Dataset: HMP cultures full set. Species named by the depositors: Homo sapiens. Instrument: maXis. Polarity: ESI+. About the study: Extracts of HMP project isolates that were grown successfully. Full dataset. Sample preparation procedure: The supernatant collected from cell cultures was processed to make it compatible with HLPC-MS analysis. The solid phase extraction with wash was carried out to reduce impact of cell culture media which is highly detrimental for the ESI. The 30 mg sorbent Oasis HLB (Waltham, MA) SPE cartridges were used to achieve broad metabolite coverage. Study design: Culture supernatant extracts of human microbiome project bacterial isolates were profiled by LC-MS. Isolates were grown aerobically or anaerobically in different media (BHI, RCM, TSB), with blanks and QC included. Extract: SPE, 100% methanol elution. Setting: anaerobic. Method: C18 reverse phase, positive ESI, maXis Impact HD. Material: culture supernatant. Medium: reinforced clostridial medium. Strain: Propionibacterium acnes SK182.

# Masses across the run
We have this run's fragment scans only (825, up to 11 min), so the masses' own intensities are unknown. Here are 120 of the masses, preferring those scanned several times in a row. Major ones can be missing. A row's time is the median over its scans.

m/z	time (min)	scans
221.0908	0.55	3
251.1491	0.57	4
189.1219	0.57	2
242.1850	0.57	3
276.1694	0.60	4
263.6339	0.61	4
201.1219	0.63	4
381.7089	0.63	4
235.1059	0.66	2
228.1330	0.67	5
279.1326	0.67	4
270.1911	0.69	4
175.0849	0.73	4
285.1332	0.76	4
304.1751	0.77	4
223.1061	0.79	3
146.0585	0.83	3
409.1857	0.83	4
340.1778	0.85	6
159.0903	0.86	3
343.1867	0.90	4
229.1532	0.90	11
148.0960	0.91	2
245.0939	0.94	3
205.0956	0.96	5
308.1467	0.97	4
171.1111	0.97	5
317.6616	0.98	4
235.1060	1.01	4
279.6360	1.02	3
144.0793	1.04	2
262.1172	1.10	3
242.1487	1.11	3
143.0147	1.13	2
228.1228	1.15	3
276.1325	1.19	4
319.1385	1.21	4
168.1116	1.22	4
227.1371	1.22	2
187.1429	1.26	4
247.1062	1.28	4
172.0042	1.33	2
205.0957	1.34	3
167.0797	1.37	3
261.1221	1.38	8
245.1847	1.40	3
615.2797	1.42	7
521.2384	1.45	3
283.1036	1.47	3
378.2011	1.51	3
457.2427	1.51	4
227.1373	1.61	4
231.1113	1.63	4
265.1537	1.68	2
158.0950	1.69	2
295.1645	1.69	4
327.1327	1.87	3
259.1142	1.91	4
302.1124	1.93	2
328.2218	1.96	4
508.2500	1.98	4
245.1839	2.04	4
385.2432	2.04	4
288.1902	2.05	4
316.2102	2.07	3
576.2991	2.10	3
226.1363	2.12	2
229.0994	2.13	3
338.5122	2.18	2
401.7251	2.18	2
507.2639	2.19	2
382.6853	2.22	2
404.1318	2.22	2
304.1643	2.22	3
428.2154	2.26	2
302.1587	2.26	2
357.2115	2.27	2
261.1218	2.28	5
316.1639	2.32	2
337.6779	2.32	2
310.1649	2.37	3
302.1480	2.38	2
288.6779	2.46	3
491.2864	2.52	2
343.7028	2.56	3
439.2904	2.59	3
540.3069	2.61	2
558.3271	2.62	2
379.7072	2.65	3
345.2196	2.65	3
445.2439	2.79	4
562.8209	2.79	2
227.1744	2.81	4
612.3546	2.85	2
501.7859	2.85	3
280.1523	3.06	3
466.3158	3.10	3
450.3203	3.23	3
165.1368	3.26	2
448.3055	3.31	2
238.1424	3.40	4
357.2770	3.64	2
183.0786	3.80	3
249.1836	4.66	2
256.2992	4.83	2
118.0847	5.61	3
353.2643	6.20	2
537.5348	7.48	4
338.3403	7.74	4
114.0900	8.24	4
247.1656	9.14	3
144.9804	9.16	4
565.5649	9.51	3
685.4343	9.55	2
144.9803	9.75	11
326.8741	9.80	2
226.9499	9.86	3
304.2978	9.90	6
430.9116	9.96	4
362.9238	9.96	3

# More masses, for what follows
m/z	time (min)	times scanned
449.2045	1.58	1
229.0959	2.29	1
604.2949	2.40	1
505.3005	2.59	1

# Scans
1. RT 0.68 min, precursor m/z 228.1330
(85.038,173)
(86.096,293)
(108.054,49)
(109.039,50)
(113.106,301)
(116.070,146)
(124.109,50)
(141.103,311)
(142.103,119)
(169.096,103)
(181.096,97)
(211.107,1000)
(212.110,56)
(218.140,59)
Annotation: C10H18N3O3+; most likely C10H17N3O3 as [M+H]+. No structure assigned. Estimated probability 0.91. Class: Carboxylic acids and derivatives.
Possible structures for C10H17N3O3 [M+H]+ (probability): 30% CC(C)CC1NC(=O)C(CC(N)=O)NC1=O; 12% Cordycedipeptide A, CCC(C)C1NC(=O)C(CC(N)=O)NC1=O; 58% not listed
Fragment ions: 85.038 C3H5N2O+; 86.096 C5H12N+; 109.039 C5H5N2O+; 113.106 C6H13N2+; 116.070 C5H10NO2+; 141.103 C7H13N2O+ (C3H5NO2 lost); 169.096 C8H13N2O2+ (C2H5NO lost); 181.096 C9H13N2O2+ (CH5NO lost); 211.107 C10H15N2O3+ (NH3 lost)

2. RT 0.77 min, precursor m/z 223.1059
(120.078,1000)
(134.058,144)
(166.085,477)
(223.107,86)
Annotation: Likely Glycyl-phenylalanine, NCC(=O)NC(Cc1ccccc1)C(=O)O or a close isomer (C11H14N2O3, [M+H]+). Estimated probability 0.88. Class: Carboxylic acids and derivatives.
Fragment ions: 166.085 C9H12NO2+ (C2H3NO lost); 223.107 C11H15N2O3+ precursor

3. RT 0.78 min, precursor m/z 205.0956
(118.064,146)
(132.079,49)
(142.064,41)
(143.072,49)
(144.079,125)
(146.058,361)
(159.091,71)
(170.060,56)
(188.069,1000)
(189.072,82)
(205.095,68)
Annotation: C11H12N2O2, seen as [M+H]+. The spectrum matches Tryptophan, C(c1c[nH]c2ccccc12)C(N)C(=O)O (MSI level 2). The isomer O=C(O)CNCc1c[nH]c2ccccc12 fits about as well. Compound class: Organoheterocyclic compounds / Indoles and derivatives.
Fragment ions: 118.064 C8H8N+ (C3H5NO2 lost); 142.064 C10H8N+ (CH5NO2 lost); 146.058 C9H8NO+ (C2H5NO lost); 159.091 C10H11N2+ (CH2O2 lost); 170.060 C11H8NO+ (H2O + NH3 lost); 188.069 C11H10NO2+ (NH3 lost); 205.095 C11H13N2O2+ precursor

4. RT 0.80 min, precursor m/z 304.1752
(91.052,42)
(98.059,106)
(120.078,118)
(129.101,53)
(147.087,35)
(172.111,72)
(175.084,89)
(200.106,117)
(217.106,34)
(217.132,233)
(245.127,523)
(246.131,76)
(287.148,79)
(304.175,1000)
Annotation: Likely N=C(N)NCCCC1NC(=O)C(Cc2ccccc2)NC1=O or a close isomer (C15H21N5O2, [M+H]+). Estimated probability 0.77. Class: Carboxylic acids and derivatives.
Fragment ions: 98.059 C5H8NO+; 147.087 C4H11N4O2+; 172.111 C12H14N+; 175.084 C8H9N5+•; 200.106 C13H14NO+; 217.106 C11H13N4O+ (C4H9NO lost); 217.132 C13H17N2O+ (C2H5N3O lost); 245.127 C14H17N2O2+ (CH5N3 lost); 287.148 C15H19N4O2+ (NH3 lost); 304.175 C15H22N5O2+ precursor

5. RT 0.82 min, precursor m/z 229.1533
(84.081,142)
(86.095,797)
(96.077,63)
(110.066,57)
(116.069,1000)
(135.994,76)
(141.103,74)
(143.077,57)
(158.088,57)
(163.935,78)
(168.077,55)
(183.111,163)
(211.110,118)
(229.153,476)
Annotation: C11H21N2O3+; most likely C11H20N2O3 as [M+H]+. No structure assigned. Estimated probability 0.93.
Possible structures for C11H20N2O3 [M+H]+ (probability): 17% H-Ile-Pro-OH, CCC(C)C(N)C(=O)N1CCCC1C(=O)O; 14% Leucylproline, CC(C)CC(N)C(=O)N1CCCC1C(=O)O; 69% not listed
Fragment ions: 84.081 C5H10N+; 86.095 C5H12N+; 116.069 C5H10NO2+; 141.103 C7H13N2O+ (C4H8O2 lost); 183.111 C9H15N2O2+ (C2H6O lost); 229.153 C11H21N2O3+ precursor

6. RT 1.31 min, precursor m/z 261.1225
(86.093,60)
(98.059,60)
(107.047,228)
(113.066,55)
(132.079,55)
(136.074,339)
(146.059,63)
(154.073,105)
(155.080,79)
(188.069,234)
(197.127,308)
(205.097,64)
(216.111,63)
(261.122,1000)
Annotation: Likely cyclo(tyrosyl-prolyl), O=C1NC(Cc2ccc(O)cc2)C(=O)N2CCCC12 or a close isomer (C14H16N2O3, [M+H]+).

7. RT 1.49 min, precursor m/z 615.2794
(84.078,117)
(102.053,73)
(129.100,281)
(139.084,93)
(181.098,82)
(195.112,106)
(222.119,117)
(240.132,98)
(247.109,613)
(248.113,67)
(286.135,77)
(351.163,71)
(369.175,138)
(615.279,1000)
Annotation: C26H43N6O9S+; most likely C26H42N6O9S as [M+H]+. No structure assigned. Estimated probability 0.92.
Possible structures for C26H42N6O9S [M+H]+ (probability): 23% CSCCC(NC(=O)C1CCCN1C(=O)C(CCC(=O)O)NC(=O)C(CCCCN)NC(=O)C1CCC(=O)N1)C(=O)O (in silico); 77% not listed
Fragment ions: 139.084 C5H9N5+•; 195.112 C10H15N2O2+; 222.119 C6H16N5O4+; 615.279 C26H43N6O9S+ precursor

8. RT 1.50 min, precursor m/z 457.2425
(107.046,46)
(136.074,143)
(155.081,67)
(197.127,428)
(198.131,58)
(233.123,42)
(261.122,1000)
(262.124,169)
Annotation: [M+H]+ of C24H32N4O5; a weak lead is Mabetailiamide, CC(C)C1NC(=O)C2CCCN2C(=O)C(Cc2ccc(O)cc2)NC(=O)C2CCCN2C1=O or something close to it. Estimated probability 0.59. Class: Carboxylic acids and derivatives.
Fragment ions: 107.046 C2H7N2O3+; 155.081 C7H11N2O2+; 197.127 C10H17N2O2+; 233.123 C8H17N4O4+; 261.122 C14H17N2O3+

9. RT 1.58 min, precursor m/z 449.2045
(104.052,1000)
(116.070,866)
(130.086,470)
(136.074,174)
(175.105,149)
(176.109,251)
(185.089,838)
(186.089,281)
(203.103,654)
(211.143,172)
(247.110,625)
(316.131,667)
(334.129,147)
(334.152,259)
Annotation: Likely CSCCC(NC(=O)C(NC(=O)C(N)C(C)O)C(C)O)C(=O)N1CCCC1C(=O)O or a close isomer (C18H32N4O7S, [M+H]+). Estimated probability 0.72. Class: Carboxylic acids and derivatives.
Fragment ions: 104.052 C4H10NS+; 116.070 C5H10NO2+; 130.086 C6H12NO2+; 176.109 C8H18NOS+; 203.103 C8H15N2O4+; 211.143 C11H19N2O2+; 247.110 C10H19N2O3S+; 316.131 C13H22N3O4S+; 334.152 C17H22N2O5+•

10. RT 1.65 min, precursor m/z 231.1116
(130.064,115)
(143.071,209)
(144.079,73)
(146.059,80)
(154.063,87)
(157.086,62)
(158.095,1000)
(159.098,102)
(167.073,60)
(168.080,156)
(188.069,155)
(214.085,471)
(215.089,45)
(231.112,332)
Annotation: C13H14N2O2, seen as [M+H]+. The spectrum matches Tetrahydroharman-3-carboxylic acid, CC1NC(C(=O)O)Cc2c1[nH]c1ccccc21 (MSI level 2).
Fragment ions: 130.064 C9H8N+ indolylmethyl (quinolinium); 143.071 C10H9N+•; 146.059 C9H8NO+ (C4H7NO lost); 158.095 C11H12N+ (C2H3NO2 lost); 168.080 C12H10N+ (CH5NO2 lost); 188.069 C11H10NO2+ (C2H5N lost); 214.085 C13H12NO2+ (NH3 lost); 231.112 C13H15N2O2+ precursor

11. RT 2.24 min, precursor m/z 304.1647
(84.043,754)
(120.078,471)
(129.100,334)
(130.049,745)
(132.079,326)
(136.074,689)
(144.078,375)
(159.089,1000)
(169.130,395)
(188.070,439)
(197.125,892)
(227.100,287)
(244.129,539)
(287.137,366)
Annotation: [M+H]+ of C16H21N3O3; a weak lead is Val-trp, CC(C)C(N)C(=O)NC(Cc1c[nH]c2ccccc12)C(=O)O or something close to it. Estimated probability 0.69. Class: Carboxylic acids and derivatives.
Possible structures for C16H21N3O3 [M+H]+ (probability): 20% Val-trp, CC(C)C(N)C(=O)NC(Cc1c[nH]c2ccccc12)C(=O)O; 17% tryptophylvaline, CC(C)C(NC(=O)C(N)Cc1c[nH]c2ccccc12)C(=O)O; 63% not listed
Fragment ions: 130.049 C5H8NO3+; 136.074 C8H10NO+; 188.070 C11H10NO2+; 287.137 C16H19N2O3+ (NH3 lost)

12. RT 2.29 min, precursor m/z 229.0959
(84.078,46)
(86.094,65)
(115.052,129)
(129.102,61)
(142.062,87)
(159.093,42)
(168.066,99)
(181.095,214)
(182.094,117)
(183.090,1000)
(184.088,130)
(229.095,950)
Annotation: Tentatively CC1=NC(C(=O)O)Cc2c1[nH]c1ccccc21 (C13H12N2O2, [M+H]+). A better scan would help confirm this. Estimated probability 0.67.
Possible structures for C13H12N2O2 [M+H]+ (probability): 67% CC1=NC(C(=O)O)Cc2c1[nH]c1ccccc21; 33% not listed
Fragment ions: 183.090 C12H11N2+ (CH2O2 lost); 229.095 C13H13N2O2+ precursor

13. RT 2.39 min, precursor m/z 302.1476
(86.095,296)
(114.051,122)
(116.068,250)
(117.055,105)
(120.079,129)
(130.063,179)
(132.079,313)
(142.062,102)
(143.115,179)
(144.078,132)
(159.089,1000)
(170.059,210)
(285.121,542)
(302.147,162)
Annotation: Likely trp-pro, NC(Cc1c[nH]c2ccccc12)C(=O)N1CCCC1C(=O)O or a close isomer (C16H19N3O3, [M+H]+). Estimated probability 0.77. Class: Carboxylic acids and derivatives.
Fragment ions: 117.055 C5H9O3+; 120.079 C8H10N+; 142.062 C5H8N3O2+; 170.059 C11H8NO+; 285.121 C16H17N2O3+ (NH3 lost); 302.147 C16H20N3O3+ precursor

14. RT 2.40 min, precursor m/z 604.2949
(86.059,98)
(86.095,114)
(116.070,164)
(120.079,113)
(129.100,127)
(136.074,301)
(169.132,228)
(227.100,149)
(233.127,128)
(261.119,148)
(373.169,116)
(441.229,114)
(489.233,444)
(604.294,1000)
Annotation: [M+H]+ of C29H41N5O9; a weak lead is beta-casochemotide-1, CC(C)C(NC(=O)C1CCCN1C(=O)C(N)Cc1ccc(O)cc1)C(=O)NC(CCC(=O)O)C(=O)N1CCCC1C(=O)O or something close to it. Estimated probability 0.69. Class: Polypeptides.
Fragment ions: 86.059 C4H8NO+; 116.070 C5H10NO2+; 120.079 C8H10N+; 136.074 C6H8N4+•; 233.127 C13H17N2O2+; 261.119 C9H17N4O5+; 373.169 C15H25N4O7+; 489.233 C24H33N4O7+; 604.294 C29H42N5O9+ precursor

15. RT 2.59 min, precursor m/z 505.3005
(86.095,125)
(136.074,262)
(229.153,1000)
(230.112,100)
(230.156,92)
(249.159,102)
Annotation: [M+H]+ of C26H40N4O6; a weak lead is CCC(C)C(NC(=O)C1CCCN1C(=O)C(NC(=O)C(N)Cc1ccc(O)cc1)C(C)CC)C(=O)O or something close to it. Estimated probability 0.53.
Possible structures for C26H40N4O6 [M+H]+ (probability): 38% CCC(C)C(NC(=O)C1CCCN1C(=O)C(NC(=O)C(N)Cc1ccc(O)cc1)C(C)CC)C(=O)O; 3% CCC(C)C(NC(=O)C1CCCN1C(=O)C(CC(C)C)NC(=O)C(N)Cc1ccc(O)cc1)C(=O)O (in silico); 3% CCC(C)C(NC(=O)C(N)Cc1ccc(O)cc1)C(=O)N1CCCC1C(=O)NC(CC(C)C)C(=O)O (in silico); 56% not listed
Fragment ions: 86.095 C5H12N+; 136.074 C8H10NO+; 229.153 C11H21N2O3+; 230.112 C9H16N3O4+; 249.159 C14H21N2O2+

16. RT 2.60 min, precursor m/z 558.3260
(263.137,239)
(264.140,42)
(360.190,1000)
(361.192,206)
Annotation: Likely CC(C)C(N)C(=O)NC(C(=O)N1CCCC1C(=O)N1CCCC1C(=O)NC(Cc1ccccc1)C(=O)O)C(C)C or a close isomer (C29H43N5O6, [M+H]+). Estimated probability 0.78. Class: Polypeptides.
Fragment ions: 263.137 C14H19N2O3+; 360.190 C19H26N3O4+

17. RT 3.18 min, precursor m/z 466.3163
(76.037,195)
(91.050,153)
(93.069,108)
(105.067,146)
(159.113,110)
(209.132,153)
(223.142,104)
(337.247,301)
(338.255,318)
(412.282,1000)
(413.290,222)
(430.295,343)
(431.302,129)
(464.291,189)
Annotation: glycocholic acid, CC(CCC(=O)NCC(=O)O)C1CCC2C3C(O)CC4CC(O)CCC4(C)C3CC(O)C12C or a close isomer (C26H43NO6, [M+H]+). Estimated probability 0.93. Class: Steroids and steroid derivatives.
Possible structures for C26H43NO6 [M+H]+ (probability): 30% glycocholic acid, CC(CCC(=O)NCC(=O)O)C1CCC2C3C(O)CC4CC(O)CCC4(C)C3CC(O)C12C; 9% CC(CCC(=O)NCC(=O)O)C1CCC2C3(O)CCC4CC(O)CCC4(C)C3CC(O)C12C; 8% glycohyocholic acid, CC(CCC(=O)NCC(=O)O)C1CCC2C3C(O)C(O)C4CC(O)CCC4(C)C3CCC12C; 4% CC(CCC(=O)NCC(=O)O)C1CCC2C3CC(O)C4CC(O)CCC4(C)C3CC(O)C12C; 49% not listed
Fragment ions: 93.069 C7H9+; 209.132 C16H17+; 338.255 C16H36NO6+; 412.282 C26H38NO3+ (3 H2O lost); 413.290 C23H41O6+ (C3H3N lost); 430.295 C26H40NO4+ (2 H2O lost); 431.302 C26H41NO4+•

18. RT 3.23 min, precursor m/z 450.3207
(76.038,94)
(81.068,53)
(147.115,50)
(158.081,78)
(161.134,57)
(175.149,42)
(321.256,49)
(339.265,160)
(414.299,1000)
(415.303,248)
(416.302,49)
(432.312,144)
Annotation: [M+H]+ of C26H43NO5. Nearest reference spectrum Glycoursodeoxycholic acid, CC(CCC(=O)NCC(=O)O)C1CCC2C3C(O)CC4CC(O)CCC4(C)C3CCC12C; the fit is partial, so an isomer is as likely. The spectrum does not separate it from glycodeoxycholic acid (CC(CCC(=O)NCC(=O)O)C1CCC2C3CCC4CC(O)CCC4(C)C3CC(O)C12C). (Lipids and lipid-like molecules / Steroids and steroid derivatives).
Fragment ions: 158.081 C7H12NO3+; 175.149 C13H19+; 321.256 C24H33+; 339.265 C24H35O+; 414.299 C26H40NO3+ (2 H2O lost); 432.312 C26H42NO4+ (H2O lost)

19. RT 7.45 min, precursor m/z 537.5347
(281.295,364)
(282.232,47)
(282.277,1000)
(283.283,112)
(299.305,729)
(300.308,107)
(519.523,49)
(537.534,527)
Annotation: [M+H]+ of C34H68N2O2; a weak lead is N-[2-(hexadecanoylamino)ethyl]hexadecanamide, CCCCCCCCCCCCCCCC(=O)NCCNC(=O)CCCCCCCCCCCCCCC or something close to it. Estimated probability 0.66. Class: Fatty Acyls.
Fragment ions: 281.295 C18H37N2+; 282.277 C18H36NO+; 299.305 C18H39N2O+; 519.523 C34H67N2O+ (H2O lost); 537.534 C34H69N2O2+ precursor

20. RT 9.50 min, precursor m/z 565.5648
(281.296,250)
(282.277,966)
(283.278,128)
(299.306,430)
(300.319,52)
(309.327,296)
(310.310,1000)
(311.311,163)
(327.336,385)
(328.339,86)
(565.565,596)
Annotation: Likely N-[2-(hexadecanoylamino)ethyl]octadecanamide, CCCCCCCCCCCCCCCCCC(=O)NCCNC(=O)CCCCCCCCCCCCCCC or a close isomer (C36H72N2O2, [M+H]+). Estimated probability 0.73. Class: Fatty Acyls.
Fragment ions: 281.296 C18H37N2+; 282.277 C18H36NO+; 299.306 C18H39N2O+; 309.327 C20H41N2+; 310.310 C20H40NO+; 327.336 C20H43N2O+; 565.565 C36H73N2O2+ precursor

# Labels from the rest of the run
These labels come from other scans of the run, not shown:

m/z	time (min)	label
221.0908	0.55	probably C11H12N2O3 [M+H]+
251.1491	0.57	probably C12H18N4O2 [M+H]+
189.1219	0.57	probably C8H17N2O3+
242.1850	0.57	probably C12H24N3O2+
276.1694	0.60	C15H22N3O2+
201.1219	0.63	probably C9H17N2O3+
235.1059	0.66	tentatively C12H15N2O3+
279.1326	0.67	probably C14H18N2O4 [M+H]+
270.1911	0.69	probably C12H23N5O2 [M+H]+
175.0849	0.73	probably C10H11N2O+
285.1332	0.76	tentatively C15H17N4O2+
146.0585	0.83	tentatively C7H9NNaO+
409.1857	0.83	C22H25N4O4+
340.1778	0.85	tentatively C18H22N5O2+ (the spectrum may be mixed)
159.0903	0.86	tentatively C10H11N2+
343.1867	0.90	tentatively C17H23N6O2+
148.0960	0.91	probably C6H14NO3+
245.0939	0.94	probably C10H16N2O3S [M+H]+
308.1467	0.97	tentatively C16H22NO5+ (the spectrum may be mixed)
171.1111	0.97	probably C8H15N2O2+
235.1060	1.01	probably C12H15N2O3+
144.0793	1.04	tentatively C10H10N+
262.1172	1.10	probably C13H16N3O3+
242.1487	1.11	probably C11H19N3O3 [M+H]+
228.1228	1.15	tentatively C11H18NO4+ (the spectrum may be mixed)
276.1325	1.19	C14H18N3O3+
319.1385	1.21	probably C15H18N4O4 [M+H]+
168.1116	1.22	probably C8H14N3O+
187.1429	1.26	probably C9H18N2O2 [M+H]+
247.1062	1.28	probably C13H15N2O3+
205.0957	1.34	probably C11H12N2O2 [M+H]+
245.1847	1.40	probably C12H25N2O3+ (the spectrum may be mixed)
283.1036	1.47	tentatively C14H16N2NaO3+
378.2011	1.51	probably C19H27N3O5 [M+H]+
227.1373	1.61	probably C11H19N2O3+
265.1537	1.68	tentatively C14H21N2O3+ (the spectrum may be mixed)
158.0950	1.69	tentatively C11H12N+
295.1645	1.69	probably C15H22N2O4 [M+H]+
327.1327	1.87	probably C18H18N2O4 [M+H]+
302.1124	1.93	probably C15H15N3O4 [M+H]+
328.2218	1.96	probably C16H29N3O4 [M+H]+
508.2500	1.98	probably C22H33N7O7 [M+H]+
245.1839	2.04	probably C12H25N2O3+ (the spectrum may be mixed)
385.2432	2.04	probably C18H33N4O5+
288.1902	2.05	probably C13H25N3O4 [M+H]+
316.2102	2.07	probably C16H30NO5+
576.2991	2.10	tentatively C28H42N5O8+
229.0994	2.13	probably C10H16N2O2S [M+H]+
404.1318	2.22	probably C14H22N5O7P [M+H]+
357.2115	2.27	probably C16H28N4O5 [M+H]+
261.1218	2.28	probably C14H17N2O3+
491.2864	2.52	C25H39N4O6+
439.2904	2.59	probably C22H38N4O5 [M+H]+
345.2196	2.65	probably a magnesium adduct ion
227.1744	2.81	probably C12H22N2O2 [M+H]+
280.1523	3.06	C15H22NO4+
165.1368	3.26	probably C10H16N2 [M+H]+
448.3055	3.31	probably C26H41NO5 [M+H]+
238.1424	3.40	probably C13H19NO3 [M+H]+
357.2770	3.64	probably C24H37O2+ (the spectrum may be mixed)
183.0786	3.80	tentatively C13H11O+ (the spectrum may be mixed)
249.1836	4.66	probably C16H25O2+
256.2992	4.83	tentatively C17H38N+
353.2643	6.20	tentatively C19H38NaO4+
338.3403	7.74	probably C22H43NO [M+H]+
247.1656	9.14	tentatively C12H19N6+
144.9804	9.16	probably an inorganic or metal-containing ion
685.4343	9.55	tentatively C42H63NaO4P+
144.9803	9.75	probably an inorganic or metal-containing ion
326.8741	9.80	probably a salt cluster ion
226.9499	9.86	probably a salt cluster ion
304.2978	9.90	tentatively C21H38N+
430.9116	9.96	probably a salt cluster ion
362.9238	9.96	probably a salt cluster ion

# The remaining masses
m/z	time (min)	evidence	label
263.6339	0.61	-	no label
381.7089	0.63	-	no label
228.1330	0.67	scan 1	probably C10H17N3O3 [M+H]+
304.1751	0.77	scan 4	likely N=C(N)NCCCC1NC(=O)C(Cc2ccccc2)NC1=O or an isomer, C15H21N5O2 [M+H]+
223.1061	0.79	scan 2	likely Glycyl-phenylalanine or an isomer, C11H14N2O3 [M+H]+
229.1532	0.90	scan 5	probably C11H20N2O3 [M+H]+
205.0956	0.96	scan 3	putatively Tryptophan or an isomer, C11H12N2O2 [M+H]+
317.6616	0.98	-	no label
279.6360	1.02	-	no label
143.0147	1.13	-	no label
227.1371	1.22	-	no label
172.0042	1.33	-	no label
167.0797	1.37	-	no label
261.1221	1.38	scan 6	likely cyclo(tyrosyl-prolyl) or an isomer, C14H16N2O3 [M+H]+
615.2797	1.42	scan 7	probably C26H42N6O9S [M+H]+
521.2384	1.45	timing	probably [2M+H]+ of the molecule that gives 261.1221 (likely cyclo(tyrosyl-prolyl) or an isomer)
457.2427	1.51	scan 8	tentatively Mabetailiamide or an isomer, C24H32N4O5 [M+H]+
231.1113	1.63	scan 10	putatively Tetrahydroharman-3-carboxylic acid, C13H14N2O2 [M+H]+
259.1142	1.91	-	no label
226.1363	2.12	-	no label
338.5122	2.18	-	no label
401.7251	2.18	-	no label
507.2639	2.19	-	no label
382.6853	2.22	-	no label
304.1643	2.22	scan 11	tentatively Val-trp or an isomer, C16H21N3O3 [M+H]+
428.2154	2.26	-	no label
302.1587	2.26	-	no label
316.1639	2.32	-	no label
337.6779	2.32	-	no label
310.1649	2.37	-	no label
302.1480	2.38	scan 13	likely trp-pro or an isomer, C16H19N3O3 [M+H]+
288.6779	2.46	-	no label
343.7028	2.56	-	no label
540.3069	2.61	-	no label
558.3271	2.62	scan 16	likely CC(C)C(N)C(=O)NC(C(=O)N1CCCC1C(=O)N1CCCC1C(=O)NC(Cc1ccccc1)C(=O)O)C(C)C or an isomer, C29H43N5O6 [M+H]+
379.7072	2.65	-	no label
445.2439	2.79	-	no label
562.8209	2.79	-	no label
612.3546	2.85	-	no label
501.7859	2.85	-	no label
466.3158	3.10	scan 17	glycocholic acid or an isomer, C26H43NO6 [M+H]+
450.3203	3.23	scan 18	tentatively Glycoursodeoxycholic acid or an isomer, C26H43NO5 [M+H]+
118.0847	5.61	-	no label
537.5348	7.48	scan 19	tentatively N-[2-(hexadecanoylamino)ethyl]hexadecanamide or an isomer, C34H68N2O2 [M+H]+, usually a lab contaminant
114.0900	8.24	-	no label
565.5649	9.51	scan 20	likely N-[2-(hexadecanoylamino)ethyl]octadecanamide or an isomer, C36H72N2O2 [M+H]+, usually a lab contaminant
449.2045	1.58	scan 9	likely CSCCC(NC(=O)C(NC(=O)C(N)C(C)O)C(C)O)C(=O)N1CCCC1C(=O)O or an isomer, C18H32N4O7S [M+H]+
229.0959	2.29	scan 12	tentatively CC1=NC(C(=O)O)Cc2c1[nH]c1ccccc21, C13H12N2O2 [M+H]+
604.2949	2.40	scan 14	tentatively beta-casochemotide-1 or an isomer, C29H41N5O9 [M+H]+
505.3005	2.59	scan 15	tentatively CCC(C)C(NC(=O)C1CCCN1C(=O)C(NC(=O)C(N)Cc1ccc(O)cc1)C(C)CC)C(=O)O or an isomer, C26H40N4O6 [M+H]+

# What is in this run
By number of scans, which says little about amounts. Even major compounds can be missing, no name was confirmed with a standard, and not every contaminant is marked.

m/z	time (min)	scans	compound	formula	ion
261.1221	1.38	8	likely cyclo(tyrosyl-prolyl) or an isomer	C14H16N2O3	[M+H]+
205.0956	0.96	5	putatively Tryptophan or an isomer	C11H12N2O2	[M+H]+
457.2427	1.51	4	tentatively Mabetailiamide or an isomer	C24H32N4O5	[M+H]+
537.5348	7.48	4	tentatively N-[2-(hexadecanoylamino)ethyl]hexadecanamide or an isomer, usually a lab contaminant	C34H68N2O2	[M+H]+
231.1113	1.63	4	putatively Tetrahydroharman-3-carboxylic acid	C13H14N2O2	[M+H]+
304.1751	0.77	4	likely N=C(N)NCCCC1NC(=O)C(Cc2ccccc2)NC1=O or an isomer	C15H21N5O2	[M+H]+
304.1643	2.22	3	tentatively Val-trp or an isomer	C16H21N3O3	[M+H]+
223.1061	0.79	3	likely Glycyl-phenylalanine or an isomer	C11H14N2O3	[M+H]+
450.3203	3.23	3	tentatively Glycoursodeoxycholic acid or an isomer	C26H43NO5	[M+H]+
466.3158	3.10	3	glycocholic acid or an isomer	C26H43NO6	[M+H]+
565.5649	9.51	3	likely N-[2-(hexadecanoylamino)ethyl]octadecanamide or an isomer, usually a lab contaminant	C36H72N2O2	[M+H]+
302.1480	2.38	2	likely trp-pro or an isomer	C16H19N3O3	[M+H]+
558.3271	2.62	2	likely CC(C)C(N)C(=O)NC(C(=O)N1CCCC1C(=O)N1CCCC1C(=O)NC(Cc1ccccc1)C(=O)O)C(C)C or an isomer	C29H43N5O6	[M+H]+
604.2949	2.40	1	tentatively beta-casochemotide-1 or an isomer	C29H41N5O9	[M+H]+
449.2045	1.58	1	likely CSCCC(NC(=O)C(NC(=O)C(N)C(C)O)C(C)O)C(=O)N1CCCC1C(=O)O or an isomer	C18H32N4O7S	[M+H]+
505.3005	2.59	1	tentatively CCC(C)C(NC(=O)C1CCCN1C(=O)C(NC(=O)C(N)Cc1ccc(O)cc1)C(C)CC)C(=O)O or an isomer	C26H40N4O6	[M+H]+
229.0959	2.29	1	tentatively CC1=NC(C(=O)O)Cc2c1[nH]c1ccccc21	C13H12N2O2	[M+H]+